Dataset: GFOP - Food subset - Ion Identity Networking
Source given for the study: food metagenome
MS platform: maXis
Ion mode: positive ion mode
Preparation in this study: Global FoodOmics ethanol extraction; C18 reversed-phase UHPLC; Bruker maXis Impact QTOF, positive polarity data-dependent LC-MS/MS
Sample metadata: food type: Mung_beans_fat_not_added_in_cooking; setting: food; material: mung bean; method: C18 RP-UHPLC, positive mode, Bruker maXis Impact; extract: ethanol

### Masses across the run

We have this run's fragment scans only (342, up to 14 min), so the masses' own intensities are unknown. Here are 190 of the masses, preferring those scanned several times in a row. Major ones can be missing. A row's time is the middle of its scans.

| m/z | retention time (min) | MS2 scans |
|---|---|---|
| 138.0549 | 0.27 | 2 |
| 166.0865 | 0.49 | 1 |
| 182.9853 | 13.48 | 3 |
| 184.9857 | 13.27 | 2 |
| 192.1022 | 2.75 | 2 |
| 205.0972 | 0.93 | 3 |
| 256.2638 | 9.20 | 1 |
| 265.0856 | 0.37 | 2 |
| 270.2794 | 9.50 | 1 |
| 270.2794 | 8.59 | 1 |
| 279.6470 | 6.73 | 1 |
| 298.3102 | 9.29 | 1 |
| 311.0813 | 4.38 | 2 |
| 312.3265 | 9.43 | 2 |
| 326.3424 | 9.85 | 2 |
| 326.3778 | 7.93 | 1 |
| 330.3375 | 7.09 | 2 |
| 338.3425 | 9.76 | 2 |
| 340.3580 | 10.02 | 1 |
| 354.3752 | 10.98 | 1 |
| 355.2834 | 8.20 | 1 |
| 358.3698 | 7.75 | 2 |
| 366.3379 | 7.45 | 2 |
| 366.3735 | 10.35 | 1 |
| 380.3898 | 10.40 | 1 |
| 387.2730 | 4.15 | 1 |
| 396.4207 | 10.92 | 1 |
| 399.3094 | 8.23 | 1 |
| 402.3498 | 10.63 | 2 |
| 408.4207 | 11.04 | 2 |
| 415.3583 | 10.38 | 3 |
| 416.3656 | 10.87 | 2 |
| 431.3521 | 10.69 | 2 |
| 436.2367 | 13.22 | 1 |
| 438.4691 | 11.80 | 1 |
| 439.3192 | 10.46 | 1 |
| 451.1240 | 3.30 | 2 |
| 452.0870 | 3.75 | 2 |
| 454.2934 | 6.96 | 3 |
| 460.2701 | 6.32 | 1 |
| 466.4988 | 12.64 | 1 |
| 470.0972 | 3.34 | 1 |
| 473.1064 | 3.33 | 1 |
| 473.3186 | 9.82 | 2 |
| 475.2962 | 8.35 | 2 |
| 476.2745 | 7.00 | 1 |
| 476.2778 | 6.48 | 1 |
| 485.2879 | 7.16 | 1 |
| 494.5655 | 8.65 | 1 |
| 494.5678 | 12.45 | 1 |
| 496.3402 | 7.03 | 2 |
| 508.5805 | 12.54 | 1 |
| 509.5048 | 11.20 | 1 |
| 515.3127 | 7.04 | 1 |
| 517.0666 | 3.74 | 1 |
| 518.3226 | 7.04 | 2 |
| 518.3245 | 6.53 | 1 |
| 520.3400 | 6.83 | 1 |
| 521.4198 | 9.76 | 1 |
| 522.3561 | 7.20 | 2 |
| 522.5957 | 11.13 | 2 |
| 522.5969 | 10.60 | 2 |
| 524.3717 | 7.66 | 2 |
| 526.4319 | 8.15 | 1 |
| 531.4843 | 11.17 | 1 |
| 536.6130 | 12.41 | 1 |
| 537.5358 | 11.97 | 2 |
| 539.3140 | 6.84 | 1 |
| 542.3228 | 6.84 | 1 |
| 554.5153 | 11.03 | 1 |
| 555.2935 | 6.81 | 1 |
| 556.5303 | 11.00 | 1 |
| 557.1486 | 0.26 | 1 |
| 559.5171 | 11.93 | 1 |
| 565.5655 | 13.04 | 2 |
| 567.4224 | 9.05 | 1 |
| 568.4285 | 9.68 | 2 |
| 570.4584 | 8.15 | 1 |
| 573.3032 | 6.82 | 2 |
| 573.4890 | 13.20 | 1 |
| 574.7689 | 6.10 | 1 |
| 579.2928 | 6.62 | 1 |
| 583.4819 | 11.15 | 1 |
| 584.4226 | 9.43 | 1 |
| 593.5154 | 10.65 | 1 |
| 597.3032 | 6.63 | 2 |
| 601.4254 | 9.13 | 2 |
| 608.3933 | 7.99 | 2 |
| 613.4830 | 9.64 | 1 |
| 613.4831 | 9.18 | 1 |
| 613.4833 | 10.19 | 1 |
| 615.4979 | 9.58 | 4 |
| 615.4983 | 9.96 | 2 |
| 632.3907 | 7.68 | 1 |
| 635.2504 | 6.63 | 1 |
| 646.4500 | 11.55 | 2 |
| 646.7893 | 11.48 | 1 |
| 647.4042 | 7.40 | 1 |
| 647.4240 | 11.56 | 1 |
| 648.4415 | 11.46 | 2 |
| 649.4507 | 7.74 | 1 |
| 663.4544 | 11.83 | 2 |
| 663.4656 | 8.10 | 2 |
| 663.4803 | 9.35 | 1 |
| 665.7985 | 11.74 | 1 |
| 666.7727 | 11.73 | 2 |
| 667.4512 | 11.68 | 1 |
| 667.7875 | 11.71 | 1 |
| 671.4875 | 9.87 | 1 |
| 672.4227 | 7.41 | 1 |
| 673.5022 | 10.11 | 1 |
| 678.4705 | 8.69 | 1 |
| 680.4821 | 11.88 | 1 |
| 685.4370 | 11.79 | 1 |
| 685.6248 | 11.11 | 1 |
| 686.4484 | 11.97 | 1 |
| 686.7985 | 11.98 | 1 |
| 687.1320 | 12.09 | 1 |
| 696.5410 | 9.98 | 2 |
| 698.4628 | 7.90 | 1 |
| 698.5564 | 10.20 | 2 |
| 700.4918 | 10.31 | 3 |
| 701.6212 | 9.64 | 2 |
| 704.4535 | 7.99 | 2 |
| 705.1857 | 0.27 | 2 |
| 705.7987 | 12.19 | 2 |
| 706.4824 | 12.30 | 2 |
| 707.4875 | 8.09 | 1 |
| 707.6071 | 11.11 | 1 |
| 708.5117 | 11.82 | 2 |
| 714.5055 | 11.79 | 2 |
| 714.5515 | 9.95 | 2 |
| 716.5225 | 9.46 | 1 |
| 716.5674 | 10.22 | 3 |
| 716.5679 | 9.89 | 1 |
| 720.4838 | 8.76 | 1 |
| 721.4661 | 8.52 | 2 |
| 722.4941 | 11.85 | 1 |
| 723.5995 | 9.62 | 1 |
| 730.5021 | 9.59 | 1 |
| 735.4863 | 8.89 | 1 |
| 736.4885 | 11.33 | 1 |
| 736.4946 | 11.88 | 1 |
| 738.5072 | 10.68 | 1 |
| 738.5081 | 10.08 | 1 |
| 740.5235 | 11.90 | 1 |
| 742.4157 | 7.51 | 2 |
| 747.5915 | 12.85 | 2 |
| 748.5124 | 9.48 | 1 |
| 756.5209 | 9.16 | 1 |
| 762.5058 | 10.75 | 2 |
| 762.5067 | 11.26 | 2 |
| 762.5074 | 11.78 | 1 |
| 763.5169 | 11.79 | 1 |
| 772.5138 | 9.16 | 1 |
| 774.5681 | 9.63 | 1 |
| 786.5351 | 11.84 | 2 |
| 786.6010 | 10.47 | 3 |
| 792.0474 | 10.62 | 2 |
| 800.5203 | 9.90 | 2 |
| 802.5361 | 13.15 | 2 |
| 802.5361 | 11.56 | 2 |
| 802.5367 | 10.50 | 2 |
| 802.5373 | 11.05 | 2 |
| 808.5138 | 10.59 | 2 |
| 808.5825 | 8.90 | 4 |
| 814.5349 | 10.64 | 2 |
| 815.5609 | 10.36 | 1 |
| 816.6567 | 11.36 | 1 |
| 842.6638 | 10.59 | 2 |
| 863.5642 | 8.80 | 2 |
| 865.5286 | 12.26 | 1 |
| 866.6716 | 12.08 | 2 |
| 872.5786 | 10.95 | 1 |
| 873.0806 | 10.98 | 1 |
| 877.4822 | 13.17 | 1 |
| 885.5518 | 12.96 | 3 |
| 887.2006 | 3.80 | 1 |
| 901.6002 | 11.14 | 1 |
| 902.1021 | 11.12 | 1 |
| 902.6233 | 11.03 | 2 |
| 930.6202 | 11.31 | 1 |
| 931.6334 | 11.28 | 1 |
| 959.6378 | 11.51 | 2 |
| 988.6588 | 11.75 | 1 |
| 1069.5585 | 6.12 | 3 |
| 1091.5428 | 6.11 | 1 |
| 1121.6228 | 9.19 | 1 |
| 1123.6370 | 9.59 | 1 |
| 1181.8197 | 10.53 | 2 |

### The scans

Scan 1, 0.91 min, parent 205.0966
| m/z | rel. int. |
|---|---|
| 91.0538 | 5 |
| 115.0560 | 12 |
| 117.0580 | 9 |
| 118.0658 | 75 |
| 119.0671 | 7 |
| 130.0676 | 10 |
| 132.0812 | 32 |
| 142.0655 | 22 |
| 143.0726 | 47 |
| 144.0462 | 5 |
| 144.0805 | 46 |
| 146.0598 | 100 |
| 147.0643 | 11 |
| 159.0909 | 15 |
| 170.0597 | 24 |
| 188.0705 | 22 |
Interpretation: Putatively Tryptophan (C11H12N2O2, [M+H]+): NC(Cc1c[nH]c2ccccc12)C(=O)O. Belongs to Indoles and derivatives.
Peak formulas, by exact mass: 91.0538 C7H7+ | 118.0658 C8H8N+ from *c1c[nH]c2ccccc12 | 132.0812 C9H10N+ from *Cc1c[nH]c2ccccc12 | 142.0655 C10H8N+ loss of CH5NO2 | 143.0726 C10H9N+• | 144.0805 C10H10N+ loss of CH3NO2 | 146.0598 C9H8NO+ loss of C2H5NO | 159.0909 C10H11N2+ tryptophan immonium | 170.0597 C11H8NO+ loss of H2O + NH3 | 188.0705 C11H10NO2+ loss of NH3

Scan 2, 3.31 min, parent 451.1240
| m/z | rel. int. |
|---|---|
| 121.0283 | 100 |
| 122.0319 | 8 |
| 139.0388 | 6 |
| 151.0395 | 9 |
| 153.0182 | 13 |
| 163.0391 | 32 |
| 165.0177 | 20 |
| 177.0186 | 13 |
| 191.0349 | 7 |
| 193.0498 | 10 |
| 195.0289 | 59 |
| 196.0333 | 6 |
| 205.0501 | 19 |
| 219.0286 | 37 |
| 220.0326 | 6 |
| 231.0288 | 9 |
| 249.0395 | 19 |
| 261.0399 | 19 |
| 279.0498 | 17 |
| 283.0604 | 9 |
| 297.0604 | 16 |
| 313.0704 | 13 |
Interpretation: [M+H]+ of C21H22O11; best candidate, uncertain: 6C-glucosyl-2-hydroxynaringenin, O=C(CC(=O)c1c(O)cc(O)c(C2OC(CO)C(O)C(O)C2O)c1O)c1ccc(O)cc1. (p = 0.56).
Possible structures for C21H22O11 [M+H]+ (probability): 6C-glucosyl-2-hydroxynaringenin, O=C(CC(=O)c1c(O)cc(O)c(C2OC(CO)C(O)C(O)C2O)c1O)c1ccc(O)cc1 0.56 | O=C1CC(O)(c2ccc(O)cc2)Oc2c1c(O)cc(O)c2C1OC(CO)C(O)C(O)C1O 0.05 | other 0.39
Peak formulas, by exact mass: 121.0283 C7H5O2+ | 139.0388 C7H7O3+ | 151.0395 C8H7O3+ | 153.0182 C7H5O4+ | 163.0391 C9H7O3+ | 165.0177 C8H5O4+ | 177.0186 C9H5O4+ | 191.0349 C10H7O4+ | 193.0498 C10H9O4+ | 195.0289 C9H7O5+ | 205.0501 C11H9O4+ | 219.0286 C11H7O5+ | 231.0288 C12H7O5+ | 249.0395 C12H9O6+ | 261.0399 C13H9O6+ | 279.0498 C13H11O7+ | 283.0604 C16H11O5+ | 297.0604 C13H13O8+ | 313.0704 C17H13O6+

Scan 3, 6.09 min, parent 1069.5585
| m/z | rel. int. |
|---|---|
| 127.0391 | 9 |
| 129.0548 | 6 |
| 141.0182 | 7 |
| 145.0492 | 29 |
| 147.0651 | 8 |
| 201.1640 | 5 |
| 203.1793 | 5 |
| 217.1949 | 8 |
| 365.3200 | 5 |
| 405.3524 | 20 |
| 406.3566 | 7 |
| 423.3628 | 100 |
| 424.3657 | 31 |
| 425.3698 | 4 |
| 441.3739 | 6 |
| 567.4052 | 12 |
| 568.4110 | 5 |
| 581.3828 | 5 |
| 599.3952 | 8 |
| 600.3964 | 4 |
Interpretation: Likely Soyasaponin bg, CC1=C(O)C(=O)CC(OC2CC(C)(C)CC3C4=CCC5C6(C)CCC(OC7OC(C(=O)O)C(O)C(O)C7OC7OC(CO)C(O)C(O)C7OC7OC(C)C(O)C(O)C7O)C(C)(CO)C6CCC5(C)C4(C)CCC23C)O1 or a close isomer (C54H84O21, [M+H]+). (p = 0.72).
Peak formulas, by exact mass: 127.0391 C6H7O3+ | 129.0548 C6H9O3+ | 141.0182 C6H5O4+ | 145.0492 C6H9O4+ | 147.0651 C6H11O4+ | 201.1640 C15H21+ | 203.1793 C15H23+ | 217.1949 C16H25+ | 365.3200 C27H41+ | 405.3524 C30H45+ | 423.3628 C30H47O+ | 441.3739 C30H49O2+ | 599.3952 C36H55O7+

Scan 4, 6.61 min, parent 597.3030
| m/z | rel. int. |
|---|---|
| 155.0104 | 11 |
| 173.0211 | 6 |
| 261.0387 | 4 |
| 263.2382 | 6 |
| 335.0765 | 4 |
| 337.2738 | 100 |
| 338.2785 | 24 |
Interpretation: Tentatively the lipid LPI 18:2 (C27H49O12P, [M+H]+). (p = 0.67).
Peak formulas, by exact mass: 155.0104 C3H8O5P+ | 173.0211 C3H10O6P+ | 261.0387 C13H9O6+ | 337.2738 C21H37O3+

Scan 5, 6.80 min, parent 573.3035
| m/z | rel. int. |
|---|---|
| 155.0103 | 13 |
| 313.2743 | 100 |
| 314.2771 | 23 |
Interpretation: Probably LPI 16:0, C25H49O12P, as [M+H]+. (p = 0.90).
Peak formulas, by exact mass: 155.0103 C3H8O5P+ | 313.2743 C19H37O3+

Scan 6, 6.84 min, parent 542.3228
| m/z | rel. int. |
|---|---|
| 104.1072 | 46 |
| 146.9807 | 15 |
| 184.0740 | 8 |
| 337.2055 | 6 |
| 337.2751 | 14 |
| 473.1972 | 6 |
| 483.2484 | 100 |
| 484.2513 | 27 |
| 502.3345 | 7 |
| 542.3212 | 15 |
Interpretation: Probably LPC 18:2, C26H50NO7P, as [M+Na]+. A better scan would help confirm this. (p = 0.75).
Peak formulas, by exact mass: 104.1072 C5H14NO+ | 337.2751 C21H37O3+ | 483.2484 C23H41NaO7P+ loss of C3H9N

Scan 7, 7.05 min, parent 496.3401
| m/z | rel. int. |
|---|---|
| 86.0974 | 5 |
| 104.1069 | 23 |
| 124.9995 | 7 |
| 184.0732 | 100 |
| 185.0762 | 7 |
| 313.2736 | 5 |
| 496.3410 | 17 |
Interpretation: Fragments are those of a lysophosphatidylcholine. Mass fits LPC 16:0, C24H50NO7P, as [M+H]+.
Peak formulas, by exact mass: 86.0974 C5H12N+ | 104.1069 C5H14NO+ | 124.9995 C2H6O4P+ | 184.0732 C5H15NO4P+ | 313.2736 C19H37O3+ | 496.3410 precursor

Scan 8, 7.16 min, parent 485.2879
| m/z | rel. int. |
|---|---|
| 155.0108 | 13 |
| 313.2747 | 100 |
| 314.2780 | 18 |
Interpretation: Probably LPG 16:0, C22H45O9P, as [M+H]+. (p = 0.89).
Peak formulas, by exact mass: 155.0108 C3H8O5P+ | 313.2747 C19H37O3+

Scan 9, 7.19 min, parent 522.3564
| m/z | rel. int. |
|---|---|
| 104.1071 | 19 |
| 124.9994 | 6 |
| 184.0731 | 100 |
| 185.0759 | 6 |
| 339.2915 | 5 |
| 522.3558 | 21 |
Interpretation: LPC 18:1, C26H52NO7P, [M+H]+; lysophosphatidylcholine by its class-specific fragments. Double-bond position and branching are not determined.
Peak formulas, by exact mass: 104.1071 C5H14NO+ | 124.9994 C2H6O4P+ | 184.0731 C5H15NO4P+ | 522.3558 precursor

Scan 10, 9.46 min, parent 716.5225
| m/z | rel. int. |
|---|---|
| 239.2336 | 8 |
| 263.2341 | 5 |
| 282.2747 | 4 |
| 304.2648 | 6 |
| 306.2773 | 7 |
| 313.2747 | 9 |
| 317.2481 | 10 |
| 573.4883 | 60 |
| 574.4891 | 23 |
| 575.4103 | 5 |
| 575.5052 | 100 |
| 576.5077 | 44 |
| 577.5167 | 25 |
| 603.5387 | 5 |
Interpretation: Lipid: PE 34:2 (C39H74NO8P, [M+H]+). Sum composition; the individual chains are not resolved.
Peak formulas, by exact mass: 304.2648 C20H34NO+ | 313.2747 C19H37O3+ | 317.2481 C21H33O2+ | 573.4883 C37H65O4+ | 575.5052 C37H67O4+ | 577.5167 C37H69O4+

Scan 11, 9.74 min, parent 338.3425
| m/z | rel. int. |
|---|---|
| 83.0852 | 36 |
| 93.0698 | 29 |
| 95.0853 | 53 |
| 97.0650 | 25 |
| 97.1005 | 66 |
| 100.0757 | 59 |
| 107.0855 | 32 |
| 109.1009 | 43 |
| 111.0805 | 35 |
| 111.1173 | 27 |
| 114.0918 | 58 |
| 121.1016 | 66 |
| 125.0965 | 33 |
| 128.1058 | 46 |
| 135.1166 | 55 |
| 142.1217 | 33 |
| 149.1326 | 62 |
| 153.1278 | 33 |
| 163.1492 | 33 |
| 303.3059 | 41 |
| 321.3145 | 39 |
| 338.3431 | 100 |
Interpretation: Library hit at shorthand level: FA 22:1 amide | C22H43NO | [M+H]+.
Peak formulas, by exact mass: 83.0852 C6H11+ | 93.0698 C7H9+ | 95.0853 C7H11+ | 97.0650 C6H9O+ | 97.1005 C7H13+ | 100.0757 C5H10NO+ | 107.0855 C8H11+ | 109.1009 C8H13+ | 111.0805 C7H11O+ | 111.1173 C8H15+ | 114.0918 C6H12NO+ | 121.1016 C9H13+ | 125.0965 C8H13O+ | 135.1166 C10H15+ | 142.1217 C8H16NO+ | 149.1326 C11H17+ | 153.1278 C10H17O+ | 303.3059 C22H39+ loss of H2O + NH3 | 321.3145 C22H41O+ loss of NH3 | 338.3431 precursor

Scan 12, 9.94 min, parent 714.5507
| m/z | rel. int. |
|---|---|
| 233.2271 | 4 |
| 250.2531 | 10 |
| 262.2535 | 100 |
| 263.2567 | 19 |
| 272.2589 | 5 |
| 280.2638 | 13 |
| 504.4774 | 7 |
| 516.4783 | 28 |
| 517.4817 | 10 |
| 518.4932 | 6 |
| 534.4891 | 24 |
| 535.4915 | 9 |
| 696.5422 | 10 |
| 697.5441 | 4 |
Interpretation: Tentatively the lipid HexCer 34:2;O3 (C40H75NO9, [M+H]+). (p = 0.53).
Peak formulas, by exact mass: 233.2271 C17H29+ | 250.2531 C17H32N+ | 262.2535 C18H32N+ | 272.2589 C16H34NO2+ | 280.2638 C18H34NO+ | 504.4774 C33H62NO2+ | 516.4783 C34H62NO2+ | 518.4932 C34H64NO2+ | 534.4891 C34H64NO3+ | 696.5422 C40H74NO8+ loss of H2O

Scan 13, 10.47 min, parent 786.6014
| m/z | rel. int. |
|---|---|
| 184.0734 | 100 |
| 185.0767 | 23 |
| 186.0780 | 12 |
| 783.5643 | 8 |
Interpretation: phosphatidylcholine; PC 36:2; C44H84NO8P; [M+H]+.
Peak formulas, by exact mass: 184.0734 C5H15NO4P+

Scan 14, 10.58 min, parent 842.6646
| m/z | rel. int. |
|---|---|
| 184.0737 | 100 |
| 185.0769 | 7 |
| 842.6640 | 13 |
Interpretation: Fragments are those of a phosphatidylcholine. Mass fits PC 40:2, C48H92NO8P, as [M+H]+.
Peak formulas, by exact mass: 184.0737 C5H15NO4P+ | 842.6640 precursor

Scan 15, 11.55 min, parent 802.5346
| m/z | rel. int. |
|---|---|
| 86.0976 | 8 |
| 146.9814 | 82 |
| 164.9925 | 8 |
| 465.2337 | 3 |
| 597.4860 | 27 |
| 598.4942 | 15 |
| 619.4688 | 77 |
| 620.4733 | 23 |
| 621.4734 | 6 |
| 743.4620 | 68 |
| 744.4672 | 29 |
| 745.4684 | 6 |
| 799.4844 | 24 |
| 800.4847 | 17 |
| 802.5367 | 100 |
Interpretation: [M+Na]+ of PC 36:5, C44H78NO8P. (p = 0.97).
Peak formulas, by exact mass: 146.9814 C2H5NaO4P+ | 164.9925 C2H7NaO5P+ | 743.4620 C41H69NaO8P+ loss of C3H9N | 802.5367 precursor

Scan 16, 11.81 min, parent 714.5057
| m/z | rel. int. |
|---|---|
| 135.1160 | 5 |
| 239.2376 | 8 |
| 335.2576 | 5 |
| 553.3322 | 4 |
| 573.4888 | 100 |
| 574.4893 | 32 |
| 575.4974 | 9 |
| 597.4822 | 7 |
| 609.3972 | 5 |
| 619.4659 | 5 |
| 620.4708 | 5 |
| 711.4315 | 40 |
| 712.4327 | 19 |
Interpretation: Level 3: PE 34:3 | C39H72NO8P | [M+H]+.
Peak formulas, by exact mass: 135.1160 C10H15+ | 239.2376 C16H31O+ | 335.2576 C21H35O3+ | 573.4888 C37H65O4+

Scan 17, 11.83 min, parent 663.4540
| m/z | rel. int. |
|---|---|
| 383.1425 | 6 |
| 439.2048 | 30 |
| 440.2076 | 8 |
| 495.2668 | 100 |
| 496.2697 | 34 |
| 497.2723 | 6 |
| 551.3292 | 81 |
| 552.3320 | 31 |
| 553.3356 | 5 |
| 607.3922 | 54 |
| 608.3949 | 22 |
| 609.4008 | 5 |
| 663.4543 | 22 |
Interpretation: [M+H]+ of Tris(2,4-di-tert-butylphenyl)phosphate (C42H63O4P); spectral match. CC(C)(C)c1ccc(OP(=O)(Oc2ccc(C(C)(C)C)cc2C(C)(C)C)Oc2ccc(C(C)(C)C)cc2C(C)(C)C)c(C(C)(C)C)c1. Compound class: Organic acids and derivatives / Organic phosphoric acids and derivatives.
Peak formulas, by exact mass: 439.2048 C26H32O4P+ | 495.2668 C30H40O4P+ | 551.3292 C34H48O4P+ | 607.3922 C38H56O4P+ loss of C4H8 | 663.4543 precursor

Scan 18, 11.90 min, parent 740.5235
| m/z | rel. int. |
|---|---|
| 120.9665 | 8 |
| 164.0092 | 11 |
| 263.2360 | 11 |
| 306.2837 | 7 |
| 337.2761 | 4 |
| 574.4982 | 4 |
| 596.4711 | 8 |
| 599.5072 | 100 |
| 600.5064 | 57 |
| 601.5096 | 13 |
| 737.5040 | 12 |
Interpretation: [M+H]+ of PE 36:4, C41H74NO8P (rule-based lipid annotation). Only the total of carbons and double bonds is known.
Peak formulas, by exact mass: 263.2360 C18H31O+

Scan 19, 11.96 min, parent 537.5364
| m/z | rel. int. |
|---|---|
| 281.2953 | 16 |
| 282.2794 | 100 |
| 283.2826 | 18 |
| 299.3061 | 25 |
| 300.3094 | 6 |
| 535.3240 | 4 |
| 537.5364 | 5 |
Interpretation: Tentatively N-[2-(hexadecanoylamino)ethyl]hexadecanamide, CCCCCCCCCCCCCCCC(=O)NCCNC(=O)CCCCCCCCCCCCCCC or a related isomer (C34H68N2O2, [M+H]+). (p = 0.68). Likely class: Fatty Acyls.
Peak formulas, by exact mass: 281.2953 C18H37N2+ | 282.2794 C18H36NO+ | 299.3061 C18H39N2O+ | 537.5364 precursor

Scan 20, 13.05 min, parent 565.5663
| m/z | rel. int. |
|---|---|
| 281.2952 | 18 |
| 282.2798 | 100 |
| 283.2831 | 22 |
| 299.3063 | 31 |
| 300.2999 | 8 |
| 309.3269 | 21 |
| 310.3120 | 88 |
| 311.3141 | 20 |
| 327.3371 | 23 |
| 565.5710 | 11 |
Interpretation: Likely N-[2-(hexadecanoylamino)ethyl]octadecanamide, CCCCCCCCCCCCCCCCCC(=O)NCCNC(=O)CCCCCCCCCCCCCCC or a close isomer (C36H72N2O2, [M+H]+). (p = 0.73). Likely class: Fatty Acyls.
Peak formulas, by exact mass: 281.2952 C18H37N2+ | 282.2798 C18H36NO+ | 299.3063 C18H39N2O+ | 309.3269 C20H41N2+ | 327.3371 C20H43N2O+ | 565.5710 precursor

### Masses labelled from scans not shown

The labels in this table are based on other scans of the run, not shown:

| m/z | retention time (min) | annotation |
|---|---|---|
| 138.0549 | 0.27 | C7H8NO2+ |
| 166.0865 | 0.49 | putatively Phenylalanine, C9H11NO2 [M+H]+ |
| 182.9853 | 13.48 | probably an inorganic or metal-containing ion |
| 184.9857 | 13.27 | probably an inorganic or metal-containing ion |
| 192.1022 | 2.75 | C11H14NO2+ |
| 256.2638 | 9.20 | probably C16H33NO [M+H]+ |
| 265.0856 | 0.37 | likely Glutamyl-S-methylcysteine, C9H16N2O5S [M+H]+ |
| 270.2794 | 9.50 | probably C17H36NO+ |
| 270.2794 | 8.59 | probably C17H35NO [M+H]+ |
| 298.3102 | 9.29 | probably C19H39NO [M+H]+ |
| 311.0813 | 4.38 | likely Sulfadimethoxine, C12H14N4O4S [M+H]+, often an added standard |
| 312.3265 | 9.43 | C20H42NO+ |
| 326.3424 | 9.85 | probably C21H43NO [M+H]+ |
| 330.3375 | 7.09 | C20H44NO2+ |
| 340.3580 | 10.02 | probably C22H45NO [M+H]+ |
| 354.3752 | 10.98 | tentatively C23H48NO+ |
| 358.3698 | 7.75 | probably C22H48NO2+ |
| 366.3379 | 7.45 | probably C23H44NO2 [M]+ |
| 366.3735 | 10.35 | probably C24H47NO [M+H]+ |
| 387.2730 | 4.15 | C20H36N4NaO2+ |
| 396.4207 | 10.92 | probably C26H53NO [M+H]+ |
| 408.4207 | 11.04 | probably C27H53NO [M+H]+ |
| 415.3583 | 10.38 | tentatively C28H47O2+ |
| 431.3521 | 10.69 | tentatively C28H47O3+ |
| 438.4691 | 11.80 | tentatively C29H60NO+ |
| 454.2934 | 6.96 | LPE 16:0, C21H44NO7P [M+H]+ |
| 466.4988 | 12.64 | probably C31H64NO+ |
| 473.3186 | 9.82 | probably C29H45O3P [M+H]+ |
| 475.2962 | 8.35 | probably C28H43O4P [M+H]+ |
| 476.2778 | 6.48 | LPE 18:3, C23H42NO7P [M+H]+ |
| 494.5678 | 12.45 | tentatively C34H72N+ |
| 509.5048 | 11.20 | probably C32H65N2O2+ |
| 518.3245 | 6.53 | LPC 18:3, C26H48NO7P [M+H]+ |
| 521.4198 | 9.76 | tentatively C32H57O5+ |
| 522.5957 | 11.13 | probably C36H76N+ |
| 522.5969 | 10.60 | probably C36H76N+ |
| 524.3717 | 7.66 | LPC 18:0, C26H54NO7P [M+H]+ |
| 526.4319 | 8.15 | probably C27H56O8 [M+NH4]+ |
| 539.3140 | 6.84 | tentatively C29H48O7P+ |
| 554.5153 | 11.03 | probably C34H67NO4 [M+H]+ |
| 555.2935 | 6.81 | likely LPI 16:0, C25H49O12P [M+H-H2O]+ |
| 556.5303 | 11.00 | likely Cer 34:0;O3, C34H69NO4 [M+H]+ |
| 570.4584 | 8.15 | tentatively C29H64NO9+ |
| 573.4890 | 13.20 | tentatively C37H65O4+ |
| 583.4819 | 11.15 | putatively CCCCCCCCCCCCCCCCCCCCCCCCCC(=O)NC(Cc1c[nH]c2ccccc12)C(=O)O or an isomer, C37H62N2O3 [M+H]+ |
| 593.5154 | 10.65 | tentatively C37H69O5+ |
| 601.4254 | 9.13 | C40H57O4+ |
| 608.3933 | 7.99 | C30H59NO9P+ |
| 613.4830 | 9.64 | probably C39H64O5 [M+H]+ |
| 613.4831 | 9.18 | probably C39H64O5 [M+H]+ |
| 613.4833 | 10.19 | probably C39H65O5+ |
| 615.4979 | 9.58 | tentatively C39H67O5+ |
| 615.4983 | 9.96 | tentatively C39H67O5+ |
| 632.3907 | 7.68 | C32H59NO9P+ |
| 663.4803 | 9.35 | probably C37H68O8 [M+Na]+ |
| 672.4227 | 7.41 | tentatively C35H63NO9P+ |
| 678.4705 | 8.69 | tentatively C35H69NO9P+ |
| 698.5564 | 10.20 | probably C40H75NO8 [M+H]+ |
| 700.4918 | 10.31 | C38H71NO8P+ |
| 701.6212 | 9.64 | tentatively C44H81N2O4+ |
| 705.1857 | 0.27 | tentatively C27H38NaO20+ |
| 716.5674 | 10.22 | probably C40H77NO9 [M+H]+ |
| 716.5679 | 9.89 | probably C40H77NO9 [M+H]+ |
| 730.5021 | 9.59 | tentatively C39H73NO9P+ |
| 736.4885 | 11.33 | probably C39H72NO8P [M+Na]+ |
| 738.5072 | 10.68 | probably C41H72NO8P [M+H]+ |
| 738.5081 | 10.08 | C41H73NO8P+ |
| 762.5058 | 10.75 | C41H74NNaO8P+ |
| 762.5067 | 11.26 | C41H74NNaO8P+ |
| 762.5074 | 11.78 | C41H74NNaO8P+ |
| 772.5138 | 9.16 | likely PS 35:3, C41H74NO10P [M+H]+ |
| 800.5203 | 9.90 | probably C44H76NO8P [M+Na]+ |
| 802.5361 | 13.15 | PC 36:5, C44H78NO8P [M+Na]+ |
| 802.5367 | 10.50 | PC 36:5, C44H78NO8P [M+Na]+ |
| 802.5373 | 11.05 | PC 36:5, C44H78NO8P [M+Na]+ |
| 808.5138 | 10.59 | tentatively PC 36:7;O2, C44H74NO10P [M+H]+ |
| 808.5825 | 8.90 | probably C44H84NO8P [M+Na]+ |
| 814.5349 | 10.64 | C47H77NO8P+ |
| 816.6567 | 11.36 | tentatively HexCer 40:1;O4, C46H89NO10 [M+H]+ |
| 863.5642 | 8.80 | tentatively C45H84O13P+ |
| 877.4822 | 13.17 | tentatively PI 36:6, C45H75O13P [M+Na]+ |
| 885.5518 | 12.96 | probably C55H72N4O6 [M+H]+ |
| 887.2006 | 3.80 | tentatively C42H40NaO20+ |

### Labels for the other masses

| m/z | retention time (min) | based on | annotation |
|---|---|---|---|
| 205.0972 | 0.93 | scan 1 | putatively Tryptophan, C11H12N2O2 [M+H]+ |
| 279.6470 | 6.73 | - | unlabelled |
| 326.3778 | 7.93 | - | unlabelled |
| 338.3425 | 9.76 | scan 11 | putatively FA 22:1 amide, C22H43NO [M+H]+, usually a lab contaminant |
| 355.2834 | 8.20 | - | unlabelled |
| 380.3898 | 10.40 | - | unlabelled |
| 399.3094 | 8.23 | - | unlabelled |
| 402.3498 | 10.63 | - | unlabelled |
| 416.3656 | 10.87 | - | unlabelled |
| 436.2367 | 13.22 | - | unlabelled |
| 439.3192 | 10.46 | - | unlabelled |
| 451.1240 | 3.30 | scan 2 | tentatively 6C-glucosyl-2-hydroxynaringenin, C21H22O11 [M+H]+ |
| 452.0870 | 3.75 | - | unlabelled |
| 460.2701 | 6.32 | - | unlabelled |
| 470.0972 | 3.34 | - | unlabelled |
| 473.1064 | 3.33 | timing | probably [M+Na]+ of the molecule that gives 451.1240 (tentatively 6C-glucosyl-2-hydroxynaringenin) |
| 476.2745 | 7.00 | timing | probably [M+Na]+ of the molecule that gives 454.2934 (LPE 16:0) |
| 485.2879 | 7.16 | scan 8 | likely LPG 16:0, C22H45O9P [M+H]+ |
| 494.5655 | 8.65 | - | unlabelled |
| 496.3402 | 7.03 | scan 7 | LPC 16:0, C24H50NO7P [M+H]+ |
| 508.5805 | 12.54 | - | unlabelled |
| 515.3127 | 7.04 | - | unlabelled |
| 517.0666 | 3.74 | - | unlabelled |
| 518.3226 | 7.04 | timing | probably [M+Na]+ of the molecule that gives 496.3402 (LPC 16:0) |
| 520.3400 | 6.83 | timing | probably [M+H]+ of the molecule that gives 542.3228 (likely LPC 18:2) |
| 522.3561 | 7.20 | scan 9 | LPC 18:1, C26H52NO7P [M+H]+ |
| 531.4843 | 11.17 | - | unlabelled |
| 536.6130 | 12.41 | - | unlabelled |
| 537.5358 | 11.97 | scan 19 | tentatively N-[2-(hexadecanoylamino)ethyl]hexadecanamide or an isomer, C34H68N2O2 [M+H]+, usually a lab contaminant |
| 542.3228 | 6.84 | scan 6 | likely LPC 18:2, C26H50NO7P [M+Na]+ |
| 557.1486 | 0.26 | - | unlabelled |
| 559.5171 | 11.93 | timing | probably [M+Na]+ of the molecule that gives 537.5358 (tentatively N-[2-(hexadecanoylamino)ethyl]hexadecanamide or an isomer), usually a lab contaminant |
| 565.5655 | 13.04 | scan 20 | likely N-[2-(hexadecanoylamino)ethyl]octadecanamide or an isomer, C36H72N2O2 [M+H]+, usually a lab contaminant |
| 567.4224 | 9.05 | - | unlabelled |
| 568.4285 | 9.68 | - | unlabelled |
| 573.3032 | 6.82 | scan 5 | likely LPI 16:0, C25H49O12P [M+H]+ |
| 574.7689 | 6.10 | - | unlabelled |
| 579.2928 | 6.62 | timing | probably [M+H-H2O]+ of the molecule that gives 597.3032 (tentatively LPI 18:2) |
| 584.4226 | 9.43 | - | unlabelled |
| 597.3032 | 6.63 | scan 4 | tentatively LPI 18:2, C27H49O12P [M+H]+ |
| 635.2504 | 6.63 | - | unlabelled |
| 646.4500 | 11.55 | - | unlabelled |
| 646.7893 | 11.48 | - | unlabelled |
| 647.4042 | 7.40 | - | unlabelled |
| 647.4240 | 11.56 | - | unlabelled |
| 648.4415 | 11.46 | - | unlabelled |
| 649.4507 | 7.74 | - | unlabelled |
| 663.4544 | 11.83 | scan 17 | putatively Tris(2,4-di-tert-butylphenyl)phosphate, C42H63O4P [M+H]+, usually a lab contaminant |
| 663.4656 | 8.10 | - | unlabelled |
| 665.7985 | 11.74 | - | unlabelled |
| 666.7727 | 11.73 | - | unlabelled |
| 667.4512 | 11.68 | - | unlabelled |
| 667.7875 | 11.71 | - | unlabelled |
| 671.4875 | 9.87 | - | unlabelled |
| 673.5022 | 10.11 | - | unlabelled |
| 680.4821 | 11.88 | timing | probably [M+NH4]+ of the molecule that gives 663.4544 (putatively Tris(2,4-di-tert-butylphenyl)phosphate), usually a lab contaminant |
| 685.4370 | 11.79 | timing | probably [M+Na]+ of the molecule that gives 663.4544 (putatively Tris(2,4-di-tert-butylphenyl)phosphate), usually a lab contaminant |
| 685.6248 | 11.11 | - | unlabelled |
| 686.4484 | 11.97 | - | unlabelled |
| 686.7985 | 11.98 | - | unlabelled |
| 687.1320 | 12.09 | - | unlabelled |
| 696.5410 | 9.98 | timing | probably [M+H-H2O]+ of the molecule that gives 714.5515 (tentatively HexCer 34:2;O3) |
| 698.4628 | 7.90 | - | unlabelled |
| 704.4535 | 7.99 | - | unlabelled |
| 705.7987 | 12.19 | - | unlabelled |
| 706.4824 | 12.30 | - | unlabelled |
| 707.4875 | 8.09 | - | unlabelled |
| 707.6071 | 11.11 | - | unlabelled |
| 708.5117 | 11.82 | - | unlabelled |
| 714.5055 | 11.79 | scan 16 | PE 34:3, C39H72NO8P [M+H]+ |
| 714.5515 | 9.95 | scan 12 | tentatively HexCer 34:2;O3, C40H75NO9 [M+H]+ |
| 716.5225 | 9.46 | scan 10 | PE 34:2, C39H74NO8P [M+H]+ |
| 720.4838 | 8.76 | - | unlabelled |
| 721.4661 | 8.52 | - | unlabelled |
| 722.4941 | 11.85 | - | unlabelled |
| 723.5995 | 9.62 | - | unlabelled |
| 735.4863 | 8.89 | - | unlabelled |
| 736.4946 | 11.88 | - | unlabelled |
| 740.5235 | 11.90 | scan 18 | PE 36:4, C41H74NO8P [M+H]+ |
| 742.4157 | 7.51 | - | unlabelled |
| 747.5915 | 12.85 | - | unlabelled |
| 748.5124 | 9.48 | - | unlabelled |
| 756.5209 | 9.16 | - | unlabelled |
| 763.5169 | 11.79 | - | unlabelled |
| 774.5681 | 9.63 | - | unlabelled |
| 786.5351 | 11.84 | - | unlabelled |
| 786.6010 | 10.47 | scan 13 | PC 36:2, C44H84NO8P [M+H]+ |
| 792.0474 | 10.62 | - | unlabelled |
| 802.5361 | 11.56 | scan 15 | PC 36:5, C44H78NO8P [M+Na]+ |
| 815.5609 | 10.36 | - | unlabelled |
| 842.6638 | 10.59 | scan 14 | PC 40:2, C48H92NO8P [M+H]+ |
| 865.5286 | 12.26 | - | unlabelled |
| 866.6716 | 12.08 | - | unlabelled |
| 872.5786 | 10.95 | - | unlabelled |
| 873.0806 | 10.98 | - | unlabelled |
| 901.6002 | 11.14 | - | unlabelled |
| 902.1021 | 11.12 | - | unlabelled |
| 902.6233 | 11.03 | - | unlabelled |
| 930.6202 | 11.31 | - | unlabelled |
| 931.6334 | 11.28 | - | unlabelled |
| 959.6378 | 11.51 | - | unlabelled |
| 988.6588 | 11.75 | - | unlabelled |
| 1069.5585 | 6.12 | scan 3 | likely Soyasaponin bg or an isomer, C54H84O21 [M+H]+ |
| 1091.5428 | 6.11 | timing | probably [M+Na]+ of the molecule that gives 1069.5585 (likely Soyasaponin bg or an isomer) |
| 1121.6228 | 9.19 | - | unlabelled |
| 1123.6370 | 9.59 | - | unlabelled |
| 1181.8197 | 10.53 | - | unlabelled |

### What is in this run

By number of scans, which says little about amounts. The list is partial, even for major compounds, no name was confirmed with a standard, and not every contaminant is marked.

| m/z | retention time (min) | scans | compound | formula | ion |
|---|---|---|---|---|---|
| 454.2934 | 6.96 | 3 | LPE 16:0 | C21H44NO7P | [M+H]+ |
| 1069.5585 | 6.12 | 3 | likely Soyasaponin bg or an isomer | C54H84O21 | [M+H]+ |
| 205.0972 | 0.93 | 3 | putatively Tryptophan | C11H12N2O2 | [M+H]+ |
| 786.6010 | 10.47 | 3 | PC 36:2 | C44H84NO8P | [M+H]+ |
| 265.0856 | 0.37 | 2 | likely Glutamyl-S-methylcysteine | C9H16N2O5S | [M+H]+ |
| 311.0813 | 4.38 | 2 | likely Sulfadimethoxine, often an added standard | C12H14N4O4S | [M+H]+ |
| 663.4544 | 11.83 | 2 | putatively Tris(2,4-di-tert-butylphenyl)phosphate, usually a lab contaminant | C42H63O4P | [M+H]+ |
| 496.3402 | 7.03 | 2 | LPC 16:0 | C24H50NO7P | [M+H]+ |
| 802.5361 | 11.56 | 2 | PC 36:5 | C44H78NO8P | [M+Na]+ |
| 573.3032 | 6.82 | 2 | likely LPI 16:0 | C25H49O12P | [M+H]+ |
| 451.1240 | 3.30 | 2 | tentatively 6C-glucosyl-2-hydroxynaringenin | C21H22O11 | [M+H]+ |
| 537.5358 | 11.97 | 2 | tentatively N-[2-(hexadecanoylamino)ethyl]hexadecanamide or an isomer, usually a lab contaminant | C34H68N2O2 | [M+H]+ |
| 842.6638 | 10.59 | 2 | PC 40:2 | C48H92NO8P | [M+H]+ |
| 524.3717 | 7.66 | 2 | LPC 18:0 | C26H54NO7P | [M+H]+ |
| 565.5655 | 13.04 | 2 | likely N-[2-(hexadecanoylamino)ethyl]octadecanamide or an isomer, usually a lab contaminant | C36H72N2O2 | [M+H]+ |
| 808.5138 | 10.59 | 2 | tentatively PC 36:7;O2 | C44H74NO10P | [M+H]+ |
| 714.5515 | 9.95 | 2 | tentatively HexCer 34:2;O3 | C40H75NO9 | [M+H]+ |
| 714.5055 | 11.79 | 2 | PE 34:3 | C39H72NO8P | [M+H]+ |
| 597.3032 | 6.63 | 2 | tentatively LPI 18:2 | C27H49O12P | [M+H]+ |
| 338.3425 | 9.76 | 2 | putatively FA 22:1 amide, usually a lab contaminant | C22H43NO | [M+H]+ |
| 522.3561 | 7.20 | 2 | LPC 18:1 | C26H52NO7P | [M+H]+ |
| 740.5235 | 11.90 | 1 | PE 36:4 | C41H74NO8P | [M+H]+ |
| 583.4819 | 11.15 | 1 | putatively CCCCCCCCCCCCCCCCCCCCCCCCCC(=O)NC(Cc1c[nH]c2ccccc12)C(=O)O or an isomer | C37H62N2O3 | [M+H]+ |
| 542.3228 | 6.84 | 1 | likely LPC 18:2 | C26H50NO7P | [M+Na]+ |
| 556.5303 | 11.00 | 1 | likely Cer 34:0;O3 | C34H69NO4 | [M+H]+ |
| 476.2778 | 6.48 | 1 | LPE 18:3 | C23H42NO7P | [M+H]+ |
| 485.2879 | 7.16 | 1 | likely LPG 16:0 | C22H45O9P | [M+H]+ |
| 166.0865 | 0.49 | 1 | putatively Phenylalanine | C9H11NO2 | [M+H]+ |
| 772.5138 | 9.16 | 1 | likely PS 35:3 | C41H74NO10P | [M+H]+ |
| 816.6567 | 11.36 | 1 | tentatively HexCer 40:1;O4 | C46H89NO10 | [M+H]+ |
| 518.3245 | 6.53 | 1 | LPC 18:3 | C26H48NO7P | [M+H]+ |
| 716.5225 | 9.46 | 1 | PE 34:2 | C39H74NO8P | [M+H]+ |
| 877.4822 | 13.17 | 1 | tentatively PI 36:6 | C45H75O13P | [M+Na]+ |